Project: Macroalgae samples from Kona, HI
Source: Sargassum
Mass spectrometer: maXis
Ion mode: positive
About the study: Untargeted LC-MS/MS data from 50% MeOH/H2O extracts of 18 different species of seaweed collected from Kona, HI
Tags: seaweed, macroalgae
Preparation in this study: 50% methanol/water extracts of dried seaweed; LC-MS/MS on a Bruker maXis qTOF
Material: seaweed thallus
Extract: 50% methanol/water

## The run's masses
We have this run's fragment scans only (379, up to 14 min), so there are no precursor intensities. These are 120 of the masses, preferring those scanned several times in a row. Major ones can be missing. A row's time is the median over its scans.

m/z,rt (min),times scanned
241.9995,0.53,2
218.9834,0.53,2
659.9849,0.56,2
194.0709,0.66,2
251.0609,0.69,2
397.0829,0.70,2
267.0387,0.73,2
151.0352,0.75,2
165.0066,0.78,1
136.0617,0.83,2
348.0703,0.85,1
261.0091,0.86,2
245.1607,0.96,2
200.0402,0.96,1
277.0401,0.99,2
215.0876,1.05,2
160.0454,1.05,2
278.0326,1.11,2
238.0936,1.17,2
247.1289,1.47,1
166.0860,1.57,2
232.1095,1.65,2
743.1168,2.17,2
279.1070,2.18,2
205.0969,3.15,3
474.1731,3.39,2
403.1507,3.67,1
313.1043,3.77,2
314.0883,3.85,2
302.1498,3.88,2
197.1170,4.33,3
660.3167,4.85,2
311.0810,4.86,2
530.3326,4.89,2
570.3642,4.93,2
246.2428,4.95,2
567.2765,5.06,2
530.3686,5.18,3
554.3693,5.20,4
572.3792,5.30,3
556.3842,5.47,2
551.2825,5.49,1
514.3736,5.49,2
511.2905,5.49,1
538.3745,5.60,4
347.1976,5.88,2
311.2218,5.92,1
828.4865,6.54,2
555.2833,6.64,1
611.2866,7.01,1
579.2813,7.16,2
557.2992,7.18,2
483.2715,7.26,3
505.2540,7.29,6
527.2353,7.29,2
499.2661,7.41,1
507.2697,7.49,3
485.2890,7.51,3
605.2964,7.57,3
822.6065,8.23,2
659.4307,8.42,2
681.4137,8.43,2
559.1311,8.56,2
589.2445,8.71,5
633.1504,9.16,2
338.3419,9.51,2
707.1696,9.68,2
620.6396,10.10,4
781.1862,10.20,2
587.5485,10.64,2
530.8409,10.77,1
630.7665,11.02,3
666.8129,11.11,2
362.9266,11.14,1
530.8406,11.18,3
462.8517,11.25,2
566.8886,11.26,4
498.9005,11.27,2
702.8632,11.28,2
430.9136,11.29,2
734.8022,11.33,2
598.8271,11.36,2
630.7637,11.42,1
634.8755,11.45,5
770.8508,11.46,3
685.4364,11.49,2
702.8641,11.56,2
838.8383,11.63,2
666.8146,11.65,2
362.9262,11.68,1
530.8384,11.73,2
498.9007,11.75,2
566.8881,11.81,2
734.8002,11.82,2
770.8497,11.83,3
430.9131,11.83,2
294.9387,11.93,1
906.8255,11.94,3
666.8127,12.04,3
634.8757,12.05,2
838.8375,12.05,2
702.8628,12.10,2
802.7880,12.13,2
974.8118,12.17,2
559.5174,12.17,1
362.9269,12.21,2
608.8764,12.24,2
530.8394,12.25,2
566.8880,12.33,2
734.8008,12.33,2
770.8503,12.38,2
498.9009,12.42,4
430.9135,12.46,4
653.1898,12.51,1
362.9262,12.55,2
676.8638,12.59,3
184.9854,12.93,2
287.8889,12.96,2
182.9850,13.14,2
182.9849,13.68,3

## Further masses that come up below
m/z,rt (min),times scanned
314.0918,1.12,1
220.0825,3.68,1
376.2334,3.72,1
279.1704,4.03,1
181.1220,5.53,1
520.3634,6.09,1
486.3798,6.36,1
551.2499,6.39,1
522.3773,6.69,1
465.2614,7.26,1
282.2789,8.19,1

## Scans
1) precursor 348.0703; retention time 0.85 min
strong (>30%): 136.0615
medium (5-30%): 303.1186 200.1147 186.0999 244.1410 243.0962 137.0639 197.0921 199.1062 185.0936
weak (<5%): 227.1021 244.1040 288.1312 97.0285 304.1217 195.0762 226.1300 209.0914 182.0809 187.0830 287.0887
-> Tentatively adenosine 5'-monophosphate, Nc1ncnc2c1ncn2C1OC(COP(=O)(O)O)C(O)C1O or a related isomer (C10H14N5O7P, [M+H]+).
Possible structures for C10H14N5O7P [M+H]+ (probability):
- adenosine 5'-monophosphate, Nc1ncnc2c1ncn2C1OC(COP(=O)(O)O)C(O)C1O: 0.28
- 2'-Adenylic acid, Nc1ncnc2c1ncn2C1OC(CO)C(O)C1OP(=O)(O)O: 0.10
- 7-(5-O-phosphono-ribofuranosyl)-7H-purin-2-amine, N=c1nc2ncn(C3OC(COP(=O)(O)O)C(O)C3O)c2c[nH]1: 0.05
- Alpha-adenosine monophosphate, Nc1ncnc2ncn(C3OC(COP(=O)(O)O)C(O)C3O)c12: 0.05
- N=c1ncn(C2OC(COP(=O)(O)O)C(O)C2O)c2nc[nH]c12: 0.04
- none of these: 0.48
Peak formulas, by exact mass:
- m/z 97.0285 C5H5O2+
- m/z 136.0615 C5H6N5+
- m/z 197.0921 C9H13N2O3+
- m/z 200.1147 C7H14N5O2+
- m/z 244.1040 C8H14N5O4+

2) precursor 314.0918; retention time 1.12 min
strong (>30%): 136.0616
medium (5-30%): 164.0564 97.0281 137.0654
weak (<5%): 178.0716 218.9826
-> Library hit: 5'-Deoxy-5'-(methylsulfinyl)adenosine; C11H15N5O4S; [M+H]+; CS(=O)CC1OC(n2cnc3c(N)ncnc32)C(O)C1O.
Peak formulas, by exact mass:
- m/z 97.0281 C5H5O2+
- m/z 136.0616 C5H6N5+ protonated adenine
- m/z 164.0564 C6H6N5O+
- m/z 178.0716 C7H8N5O+

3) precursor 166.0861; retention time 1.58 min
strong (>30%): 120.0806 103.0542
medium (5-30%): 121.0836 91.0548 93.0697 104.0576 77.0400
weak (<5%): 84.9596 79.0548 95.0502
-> [M+H]+, C9H11NO2, NC(Cc1ccccc1)C(=O)O, Phenylalanine [level 2].
Peak formulas, by exact mass:
- m/z 79.0548 C6H7+ from *c1ccccc1
- m/z 91.0548 C7H7+ benzyl/tropylium
- m/z 93.0697 C7H9+ from *Cc1ccccc1
- m/z 103.0542 C8H7+ (loss of CH5NO2)
- m/z 120.0806 C8H10N+ phenylalanine immonium

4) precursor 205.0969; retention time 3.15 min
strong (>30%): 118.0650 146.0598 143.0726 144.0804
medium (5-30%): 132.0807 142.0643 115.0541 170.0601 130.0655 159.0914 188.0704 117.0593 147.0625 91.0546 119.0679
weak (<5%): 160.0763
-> Putatively Tryptophan (C11H12N2O2, [M+H]+): NC(Cc1c[nH]c2ccccc12)C(=O)O.
Peak formulas, by exact mass:
- m/z 91.0546 C7H7+
- m/z 115.0541 C9H7+ (loss of C2H6N2O2)
- m/z 118.0650 C8H8N+ from *c1c[nH]c2ccccc12
- m/z 130.0655 C9H8N+ indolylmethyl (quinolinium)
- m/z 132.0807 C9H10N+ from *Cc1c[nH]c2ccccc12
- m/z 142.0643 C10H8N+ (loss of CH5NO2)
- m/z 143.0726 C10H9N+•
- m/z 144.0804 C10H10N+ (loss of CH3NO2)
- m/z 146.0598 C9H8NO+ (loss of C2H5NO)
- m/z 159.0914 C10H11N2+ tryptophan immonium
- m/z 170.0601 C11H8NO+ (loss of H2O + NH3)
- m/z 188.0704 C11H10NO2+ (loss of NH3)

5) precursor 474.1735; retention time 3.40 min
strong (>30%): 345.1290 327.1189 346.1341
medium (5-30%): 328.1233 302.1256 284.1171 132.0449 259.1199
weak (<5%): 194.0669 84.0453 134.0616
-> Likely Folinic acid, Nc1nc(=O)c2c([nH]1)NCC(CNc1ccc(C(=O)NC(CCC(=O)O)C(=O)O)cc1)N2C=O (C20H23N7O7, [M+H]+).
Possible structures for C20H23N7O7 [M+H]+ (probability):
- Folinic acid, Nc1nc(=O)c2c([nH]1)NCC(CNc1ccc(C(=O)NC(CCC(=O)O)C(=O)O)cc1)N2C=O: 0.75
- CN1C(=O)c2nc(N)nc(=O)n2CC1CNc1ccc(C(=O)NC(CCC(=O)O)C(=O)O)cc1: 0.05
- 10-Formyltetrahydrofolate, Nc1nc2c(c(=O)[nH]1)NC(CN(C=O)c1ccc(C(=O)NC(CCC(=O)O)C(=O)O)cc1)CN2: 0.03
- none of these: 0.17
Peak formulas, by exact mass:
- m/z 84.0453 C4H6NO+
- m/z 132.0449 C8H6NO+
- m/z 194.0669 C7H8N5O2+ from *C1CNc2[nH]c(N)nc(=O)c2N1C=O
- m/z 345.1290 C15H17N6O4+

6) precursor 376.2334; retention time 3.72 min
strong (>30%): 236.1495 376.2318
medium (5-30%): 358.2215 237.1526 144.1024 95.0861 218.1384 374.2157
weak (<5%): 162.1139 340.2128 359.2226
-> Tentatively the lipid LDGTS 8:1;O (C18H33NO7, [M+H]+).
Peak formulas, by exact mass:
- m/z 95.0861 C7H11+
- m/z 144.1024 C7H14NO2+
- m/z 218.1384 C10H20NO4+
- m/z 236.1495 C10H22NO5+
- m/z 340.2128 C18H30NO5+ (loss of 2 H2O)
- m/z 358.2215 C18H32NO6+ (loss of H2O)
- m/z 376.2318 precursor

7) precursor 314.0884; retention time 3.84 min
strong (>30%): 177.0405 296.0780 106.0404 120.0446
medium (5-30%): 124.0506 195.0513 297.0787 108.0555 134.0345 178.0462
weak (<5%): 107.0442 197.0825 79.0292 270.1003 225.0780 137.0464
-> Likely 4-[(2,4-dioxo-1H-pteridin-6-yl)methylamino]benzoic acid, O=C(O)c1ccc(NCc2cnc3[nH]c(=O)[nH]c(=O)c3n2)cc1 (C14H11N5O4, [M+H]+).
Possible structures for C14H11N5O4 [M+H]+ (probability):
- 4-[(2,4-dioxo-1H-pteridin-6-yl)methylamino]benzoic acid, O=C(O)c1ccc(NCc2cnc3[nH]c(=O)[nH]c(=O)c3n2)cc1: 0.75
- none of these: 0.25
Peak formulas, by exact mass:
- m/z 79.0292 C4H3N2+
- m/z 106.0404 C5H4N3+
- m/z 108.0555 C5H6N3+
- m/z 120.0446 C7H6NO+
- m/z 124.0506 C5H6N3O+
- m/z 134.0345 C6H4N3O+
- m/z 177.0405 C7H5N4O2+ from *Cc1cnc2[nH]c(=O)[nH]c(=O)c2n1
- m/z 195.0513 C7H7N4O3+
- m/z 197.0825 C11H9N4+
- m/z 296.0780 C14H10N5O3+ (loss of H2O)

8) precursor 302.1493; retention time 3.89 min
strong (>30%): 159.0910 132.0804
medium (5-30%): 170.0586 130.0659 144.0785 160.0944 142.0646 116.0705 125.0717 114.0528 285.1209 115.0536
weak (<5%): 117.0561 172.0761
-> Likely trp-pro, NC(Cc1c[nH]c2ccccc12)C(=O)N1CCCC1C(=O)O or a close isomer (C16H19N3O3, [M+H]+).
Peak formulas, by exact mass:
- m/z 115.0536 C9H7+
- m/z 116.0705 C5H10NO2+
- m/z 125.0717 C6H9N2O+
- m/z 130.0659 C9H8N+
- m/z 132.0804 C9H10N+
- m/z 142.0646 C10H8N+
- m/z 159.0910 C10H11N2+

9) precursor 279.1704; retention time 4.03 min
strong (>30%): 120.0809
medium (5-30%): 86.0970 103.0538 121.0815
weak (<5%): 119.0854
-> Tentatively H-Phe-Leu-OH, CC(C)CC(NC(=O)C(N)Cc1ccccc1)C(=O)O or a related isomer (C15H22N2O3, [M+H]+). Likely class: Carboxylic acids and derivatives.
Peak formulas, by exact mass:
- m/z 86.0970 C5H12N+
- m/z 103.0538 C8H7+
- m/z 119.0854 C9H11+
- m/z 120.0809 C8H10N+

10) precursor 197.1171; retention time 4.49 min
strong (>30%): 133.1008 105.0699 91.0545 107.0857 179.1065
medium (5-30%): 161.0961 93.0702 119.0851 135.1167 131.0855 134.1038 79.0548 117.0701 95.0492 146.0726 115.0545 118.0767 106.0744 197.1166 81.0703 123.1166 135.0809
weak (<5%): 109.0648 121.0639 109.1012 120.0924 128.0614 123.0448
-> Neutral formula C11H16O3 ([M+H]+); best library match Loliolide, SMILES OC1CC(C)(C)C2=CC(=O)OC2(C)C1.
Peak formulas, by exact mass:
- m/z 79.0548 C6H7+
- m/z 81.0703 C6H9+
- m/z 91.0545 C7H7+
- m/z 93.0702 C7H9+
- m/z 95.0492 C6H7O+
- m/z 105.0699 C8H9+ (loss of C3H8O3)
- m/z 107.0857 C8H11+ (loss of C3H6O3)
- m/z 109.0648 C7H9O+ (loss of C4H8O2)
- m/z 109.1012 C8H13+ (loss of C3H4O3)
- m/z 115.0545 C9H7+
- m/z 117.0701 C9H9+
- m/z 119.0851 C9H11+ (loss of C2H6O3)
- m/z 121.0639 C8H9O+ (loss of C3H8O2)
- m/z 123.0448 C7H7O2+ (loss of C4H10O)
- m/z 123.1166 C9H15+ (loss of C2H2O3)
- m/z 131.0855 C10H11+
- m/z 133.1008 C10H13+ (loss of CH2O2 + H2O)
- m/z 135.0809 C9H11O+ (loss of C2H6O2)
- m/z 135.1167 C10H15+ (loss of CH2O3)
- m/z 161.0961 C11H13O+ (loss of 2 H2O)
- m/z 179.1065 C11H15O2+ (loss of H2O)
- m/z 197.1166 precursor

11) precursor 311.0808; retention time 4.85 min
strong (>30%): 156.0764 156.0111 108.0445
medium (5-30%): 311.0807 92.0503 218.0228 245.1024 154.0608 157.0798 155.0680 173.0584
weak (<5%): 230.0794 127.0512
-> Likely Sulfadimethoxine, COc1cc(NS(=O)(=O)c2ccc(N)cc2)nc(OC)n1 (C12H14N4O4S, [M+H]+).
Possible structures for C12H14N4O4S [M+H]+ (probability):
- Sulfadimethoxine, COc1cc(NS(=O)(=O)c2ccc(N)cc2)nc(OC)n1: 0.79
- sulphamoprine, COc1cc(OC)nc(NS(=O)(=O)c2ccc(N)cc2)n1: 0.09
- Sulfadoxine, COc1ncnc(NS(=O)(=O)c2ccc(N)cc2)c1OC: 0.05
- none of these: 0.07
Peak formulas, by exact mass:
- m/z 92.0503 C6H6N+ from *c1ccc(N)cc1
- m/z 108.0445 C6H6NO+
- m/z 154.0608 C6H8N3O2+ from *Nc1cc(OC)nc(OC)n1
- m/z 156.0111 C6H6NO2S+ from *S(=O)(=O)c1ccc(N)cc1
- m/z 156.0764 C6H10N3O2+ from *Nc1cc(OC)nc(OC)n1
- m/z 218.0228 C6H8N3O4S+ from *S(=O)(=O)Nc1cc(OC)nc(OC)n1
- m/z 245.1024 C12H13N4O2+ (loss of H2O2S)
- m/z 311.0807 precursor

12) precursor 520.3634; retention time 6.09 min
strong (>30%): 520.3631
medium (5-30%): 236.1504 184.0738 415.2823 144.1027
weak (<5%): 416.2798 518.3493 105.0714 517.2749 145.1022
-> LDGTS 20:5, C30H49NO6, [M+H]+; lyso-DGTS or lyso-DGTA betaine lipid by its class-specific fragments. Double-bond position and branching are not determined.
Peak formulas, by exact mass:
- m/z 144.1027 C7H14NO2+
- m/z 415.2823 C26H39O4+
- m/z 416.2798 C25H38NO4+
- m/z 520.3631 precursor

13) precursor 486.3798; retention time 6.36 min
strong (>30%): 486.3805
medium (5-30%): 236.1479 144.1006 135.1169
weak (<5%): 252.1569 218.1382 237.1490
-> Fragments are those of a lyso-DGTS or lyso-DGTA betaine lipid. Mass fits LDGTS 17:1, C27H51NO6, as [M+H]+.
Peak formulas, by exact mass:
- m/z 135.1169 C10H15+
- m/z 218.1382 C10H20NO4+
- m/z 236.1479 C10H22NO5+
- m/z 486.3805 precursor

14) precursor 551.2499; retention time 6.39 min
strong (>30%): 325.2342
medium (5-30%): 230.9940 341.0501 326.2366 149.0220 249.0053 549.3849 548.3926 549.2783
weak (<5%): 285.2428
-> Probably SQMG 14:0, C23H44O11S, as [M+Na]+.
Peak formulas, by exact mass:
- m/z 230.9940 C6H8NaO6S+
- m/z 249.0053 C8H9O7S+
- m/z 285.2428 C17H33O3+
- m/z 325.2342 C17H34NaO4+
- m/z 341.0501 C9H18NaO10S+

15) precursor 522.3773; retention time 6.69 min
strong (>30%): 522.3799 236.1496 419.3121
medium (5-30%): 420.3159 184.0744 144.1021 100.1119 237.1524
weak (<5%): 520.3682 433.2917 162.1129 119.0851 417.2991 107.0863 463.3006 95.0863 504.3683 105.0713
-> lyso-DGTS or lyso-DGTA betaine lipid; LDGTS 20:4; C30H51NO6; [M+H]+.
Peak formulas, by exact mass:
- m/z 95.0863 C7H11+
- m/z 100.1119 C6H14N+
- m/z 107.0863 C8H11+
- m/z 119.0851 C9H11+
- m/z 144.1021 C7H14NO2+
- m/z 162.1129 C7H16NO3+
- m/z 236.1496 C10H22NO5+
- m/z 417.2991 C26H41O4+
- m/z 504.3683 C30H50NO5+ (loss of H2O)
- m/z 522.3799 precursor

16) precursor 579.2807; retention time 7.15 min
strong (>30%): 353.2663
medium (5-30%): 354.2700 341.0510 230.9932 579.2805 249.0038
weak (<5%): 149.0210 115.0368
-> Probably SQMG 16:0, C25H48O11S, as [M+Na]+.
Peak formulas, by exact mass:
- m/z 341.0510 C9H18NaO10S+
- m/z 353.2663 C19H38NaO4+
- m/z 579.2805 precursor

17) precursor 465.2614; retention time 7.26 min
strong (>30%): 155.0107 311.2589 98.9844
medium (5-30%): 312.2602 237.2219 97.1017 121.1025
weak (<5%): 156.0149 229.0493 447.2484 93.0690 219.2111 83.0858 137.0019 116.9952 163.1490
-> Tentatively the lipid LPG 16:1 (C22H43O9P, [M+H-H2O]+).
Peak formulas, by exact mass:
- m/z 83.0858 C6H11+
- m/z 93.0690 C7H9+
- m/z 97.1017 C7H13+
- m/z 98.9844 H4O4P+
- m/z 155.0107 C3H8O5P+
- m/z 219.2111 C16H27+
- m/z 237.2219 C16H29O+
- m/z 311.2589 C19H35O3+
- m/z 447.2484 C22H40O7P+ (loss of H2O)

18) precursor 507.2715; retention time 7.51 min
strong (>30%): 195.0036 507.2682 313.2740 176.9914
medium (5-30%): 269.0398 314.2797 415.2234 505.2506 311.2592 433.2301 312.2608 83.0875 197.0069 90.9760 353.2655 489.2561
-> [M+Na]+ of LPG 16:0, C22H45O9P.
Peak formulas, by exact mass:
- m/z 176.9914 C3H7NaO5P+
- m/z 195.0036 C3H9NaO6P+
- m/z 269.0398 C6H15NaO8P+
- m/z 311.2592 C19H35O3+
- m/z 313.2740 C19H37O3+
- m/z 353.2655 C19H38NaO4+
- m/z 489.2561 C22H43NaO8P+ (loss of H2O)
- m/z 507.2682 precursor

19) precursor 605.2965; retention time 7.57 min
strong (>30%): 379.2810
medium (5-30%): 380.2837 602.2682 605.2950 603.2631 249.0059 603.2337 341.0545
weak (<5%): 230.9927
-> Tentatively the lipid SQMG 18:1 (C27H50O11S, [M+Na]+).
Peak formulas, by exact mass:
- m/z 249.0059 C8H9O7S+
- m/z 341.0545 C11H17O10S+
- m/z 379.2810 C21H40NaO4+
- m/z 605.2950 precursor

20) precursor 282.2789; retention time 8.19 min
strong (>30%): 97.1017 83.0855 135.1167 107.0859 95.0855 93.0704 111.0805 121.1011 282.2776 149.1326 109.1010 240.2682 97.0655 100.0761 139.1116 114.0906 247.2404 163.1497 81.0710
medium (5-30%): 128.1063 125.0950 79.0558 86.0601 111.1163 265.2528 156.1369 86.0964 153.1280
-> Tentatively the lipid FA 18:1 amide (C18H35NO, [M+H]+).
Peak formulas, by exact mass:
- m/z 83.0855 C6H11+
- m/z 86.0601 C4H8NO+
- m/z 86.0964 C5H12N+
- m/z 93.0704 C7H9+
- m/z 95.0855 C7H11+
- m/z 97.0655 C6H9O+
- m/z 97.1017 C7H13+
- m/z 100.0761 C5H10NO+
- m/z 107.0859 C8H11+
- m/z 109.1010 C8H13+
- m/z 111.0805 C7H11O+
- m/z 111.1163 C8H15+
- m/z 114.0906 C6H12NO+
- m/z 121.1011 C9H13+
- m/z 125.0950 C8H13O+
- m/z 128.1063 C7H14NO+
- m/z 135.1167 C10H15+
- m/z 139.1116 C9H15O+
- m/z 149.1326 C11H17+
- m/z 153.1280 C10H17O+
- m/z 240.2682 C16H34N+ (loss of C2H2O)
- m/z 265.2528 C18H33O+ (loss of NH3)
- m/z 282.2776 precursor

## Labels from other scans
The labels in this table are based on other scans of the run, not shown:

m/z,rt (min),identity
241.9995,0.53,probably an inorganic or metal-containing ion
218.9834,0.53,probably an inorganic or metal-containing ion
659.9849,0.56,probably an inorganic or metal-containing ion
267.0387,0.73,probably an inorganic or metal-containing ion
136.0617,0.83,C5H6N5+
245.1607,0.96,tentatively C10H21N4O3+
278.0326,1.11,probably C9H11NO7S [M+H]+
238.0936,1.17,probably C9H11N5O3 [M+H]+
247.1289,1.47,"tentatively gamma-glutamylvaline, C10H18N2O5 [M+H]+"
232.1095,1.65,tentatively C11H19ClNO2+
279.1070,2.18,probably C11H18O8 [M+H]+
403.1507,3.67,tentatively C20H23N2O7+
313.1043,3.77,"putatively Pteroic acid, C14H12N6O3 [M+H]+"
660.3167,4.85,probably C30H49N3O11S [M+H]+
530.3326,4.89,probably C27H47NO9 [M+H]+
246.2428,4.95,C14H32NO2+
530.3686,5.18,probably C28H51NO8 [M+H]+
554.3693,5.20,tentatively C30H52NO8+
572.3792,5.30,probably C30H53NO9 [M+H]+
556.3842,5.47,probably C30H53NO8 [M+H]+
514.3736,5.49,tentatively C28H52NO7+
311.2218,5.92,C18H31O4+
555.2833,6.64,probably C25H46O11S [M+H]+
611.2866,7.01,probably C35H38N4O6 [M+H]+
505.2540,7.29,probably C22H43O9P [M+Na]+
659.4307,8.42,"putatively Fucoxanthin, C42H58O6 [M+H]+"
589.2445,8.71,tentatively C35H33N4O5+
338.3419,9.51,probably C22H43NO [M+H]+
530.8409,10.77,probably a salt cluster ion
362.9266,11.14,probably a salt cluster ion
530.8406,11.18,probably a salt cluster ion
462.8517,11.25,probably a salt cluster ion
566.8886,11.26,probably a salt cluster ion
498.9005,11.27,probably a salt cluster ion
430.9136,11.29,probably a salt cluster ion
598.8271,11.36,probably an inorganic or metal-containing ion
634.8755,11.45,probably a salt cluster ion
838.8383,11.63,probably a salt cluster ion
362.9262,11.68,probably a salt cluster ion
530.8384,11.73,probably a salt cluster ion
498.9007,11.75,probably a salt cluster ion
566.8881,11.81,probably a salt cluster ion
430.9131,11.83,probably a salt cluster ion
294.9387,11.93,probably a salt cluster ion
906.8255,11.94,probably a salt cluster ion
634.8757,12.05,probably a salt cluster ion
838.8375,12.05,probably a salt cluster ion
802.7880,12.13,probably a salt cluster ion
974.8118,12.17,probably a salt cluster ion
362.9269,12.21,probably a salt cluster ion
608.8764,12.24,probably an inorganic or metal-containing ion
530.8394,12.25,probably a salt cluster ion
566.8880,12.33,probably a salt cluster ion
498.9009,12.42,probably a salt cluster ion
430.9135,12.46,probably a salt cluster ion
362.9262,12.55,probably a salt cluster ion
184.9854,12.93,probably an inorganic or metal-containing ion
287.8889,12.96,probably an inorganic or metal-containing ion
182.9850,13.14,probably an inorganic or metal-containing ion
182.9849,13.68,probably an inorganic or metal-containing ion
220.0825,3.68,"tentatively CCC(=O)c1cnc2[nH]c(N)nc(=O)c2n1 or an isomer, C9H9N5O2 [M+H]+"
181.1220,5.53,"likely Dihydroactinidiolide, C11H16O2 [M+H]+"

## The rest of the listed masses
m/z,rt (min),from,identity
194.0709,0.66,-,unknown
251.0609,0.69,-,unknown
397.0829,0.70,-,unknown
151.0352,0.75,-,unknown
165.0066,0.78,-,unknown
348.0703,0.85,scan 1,"tentatively adenosine 5'-monophosphate or an isomer, C10H14N5O7P [M+H]+"
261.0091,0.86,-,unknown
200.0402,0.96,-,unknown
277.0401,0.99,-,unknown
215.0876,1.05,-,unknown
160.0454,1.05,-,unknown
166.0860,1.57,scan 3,"putatively Phenylalanine, C9H11NO2 [M+H]+"
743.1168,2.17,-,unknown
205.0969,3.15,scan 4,"putatively Tryptophan, C11H12N2O2 [M+H]+"
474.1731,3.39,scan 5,"likely Folinic acid, C20H23N7O7 [M+H]+"
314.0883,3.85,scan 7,"likely 4-[(2,4-dioxo-1H-pteridin-6-yl)methylamino]benzoic acid, C14H11N5O4 [M+H]+"
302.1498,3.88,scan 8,"likely trp-pro or an isomer, C16H19N3O3 [M+H]+"
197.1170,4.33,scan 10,"putatively Loliolide, C11H16O3 [M+H]+"
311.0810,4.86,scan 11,"likely Sulfadimethoxine, C12H14N4O4S [M+H]+, often an added standard"
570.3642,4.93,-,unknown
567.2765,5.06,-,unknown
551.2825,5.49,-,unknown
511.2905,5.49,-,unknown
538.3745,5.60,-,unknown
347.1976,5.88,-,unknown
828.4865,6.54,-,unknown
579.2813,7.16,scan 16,"likely SQMG 16:0, C25H48O11S [M+Na]+"
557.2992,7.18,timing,probably [M+H]+ of the molecule that gives 579.2813 (likely SQMG 16:0)
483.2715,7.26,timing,probably [M+H]+ of the molecule that gives 465.2614 (tentatively LPG 16:1)
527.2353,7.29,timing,probably [M+2Na-H]+ of the molecule that gives 505.2540 (C22H43O9P)
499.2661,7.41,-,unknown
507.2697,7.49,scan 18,"LPG 16:0, C22H45O9P [M+Na]+"
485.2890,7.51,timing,probably [M+H]+ of the molecule that gives 507.2697 (LPG 16:0)
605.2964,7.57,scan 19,"tentatively SQMG 18:1, C27H50O11S [M+Na]+"
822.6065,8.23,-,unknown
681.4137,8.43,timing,probably [M+Na]+ of the molecule that gives 659.4307 (putatively Fucoxanthin)
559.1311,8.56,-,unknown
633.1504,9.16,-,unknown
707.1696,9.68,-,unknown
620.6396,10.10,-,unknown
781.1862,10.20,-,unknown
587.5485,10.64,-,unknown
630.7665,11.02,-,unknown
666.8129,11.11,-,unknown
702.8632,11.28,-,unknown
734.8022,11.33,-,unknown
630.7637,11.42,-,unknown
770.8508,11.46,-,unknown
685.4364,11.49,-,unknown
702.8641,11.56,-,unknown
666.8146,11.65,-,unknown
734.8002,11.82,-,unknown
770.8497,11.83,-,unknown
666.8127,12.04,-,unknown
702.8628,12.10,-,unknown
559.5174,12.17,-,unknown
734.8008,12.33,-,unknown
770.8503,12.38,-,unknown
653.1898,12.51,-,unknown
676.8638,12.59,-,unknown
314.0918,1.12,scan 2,"putatively 5'-Deoxy-5'-(methylsulfinyl)adenosine, C11H15N5O4S [M+H]+"
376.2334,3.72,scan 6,"tentatively LDGTS 8:1;O, C18H33NO7 [M+H]+"
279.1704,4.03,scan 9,"tentatively H-Phe-Leu-OH or an isomer, C15H22N2O3 [M+H]+"
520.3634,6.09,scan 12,"LDGTS 20:5, C30H49NO6 [M+H]+"
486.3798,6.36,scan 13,"LDGTS 17:1, C27H51NO6 [M+H]+"
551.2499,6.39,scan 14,"likely SQMG 14:0, C23H44O11S [M+Na]+"
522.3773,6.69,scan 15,"LDGTS 20:4, C30H51NO6 [M+H]+"
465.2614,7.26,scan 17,"tentatively LPG 16:1, C22H43O9P [M+H-H2O]+"
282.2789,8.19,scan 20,"tentatively FA 18:1 amide, C18H35NO [M+H]+, usually a lab contaminant"

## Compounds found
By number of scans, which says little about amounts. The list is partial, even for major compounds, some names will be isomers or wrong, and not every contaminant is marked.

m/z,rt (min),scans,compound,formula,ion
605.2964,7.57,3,tentatively SQMG 18:1,C27H50O11S,[M+Na]+
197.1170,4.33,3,putatively Loliolide,C11H16O3,[M+H]+
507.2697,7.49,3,LPG 16:0,C22H45O9P,[M+Na]+
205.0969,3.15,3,putatively Tryptophan,C11H12N2O2,[M+H]+
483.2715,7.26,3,tentatively LPG 16:1,C22H43O9P,probably [M+H]+
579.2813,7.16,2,likely SQMG 16:0,C25H48O11S,[M+Na]+
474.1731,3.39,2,likely Folinic acid,C20H23N7O7,[M+H]+
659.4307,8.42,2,putatively Fucoxanthin,C42H58O6,[M+H]+
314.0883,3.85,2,"likely 4-[(2,4-dioxo-1H-pteridin-6-yl)methylamino]benzoic acid",C14H11N5O4,[M+H]+
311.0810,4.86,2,"likely Sulfadimethoxine, often an added standard",C12H14N4O4S,[M+H]+
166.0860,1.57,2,putatively Phenylalanine,C9H11NO2,[M+H]+
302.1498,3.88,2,likely trp-pro or an isomer,C16H19N3O3,[M+H]+
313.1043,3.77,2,putatively Pteroic acid,C14H12N6O3,[M+H]+
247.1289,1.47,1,tentatively gamma-glutamylvaline,C10H18N2O5,[M+H]+
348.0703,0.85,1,tentatively adenosine 5'-monophosphate or an isomer,C10H14N5O7P,[M+H]+
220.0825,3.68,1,tentatively CCC(=O)c1cnc2[nH]c(N)nc(=O)c2n1 or an isomer,C9H9N5O2,[M+H]+
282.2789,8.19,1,"tentatively FA 18:1 amide, usually a lab contaminant",C18H35NO,[M+H]+
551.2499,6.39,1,likely SQMG 14:0,C23H44O11S,[M+Na]+
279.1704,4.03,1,tentatively H-Phe-Leu-OH or an isomer,C15H22N2O3,[M+H]+
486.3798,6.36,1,LDGTS 17:1,C27H51NO6,[M+H]+
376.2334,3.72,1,tentatively LDGTS 8:1;O,C18H33NO7,[M+H]+
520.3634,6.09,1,LDGTS 20:5,C30H49NO6,[M+H]+
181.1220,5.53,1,likely Dihydroactinidiolide,C11H16O2,[M+H]+
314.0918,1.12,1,putatively 5'-Deoxy-5'-(methylsulfinyl)adenosine,C11H15N5O4S,[M+H]+
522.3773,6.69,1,LDGTS 20:4,C30H51NO6,[M+H]+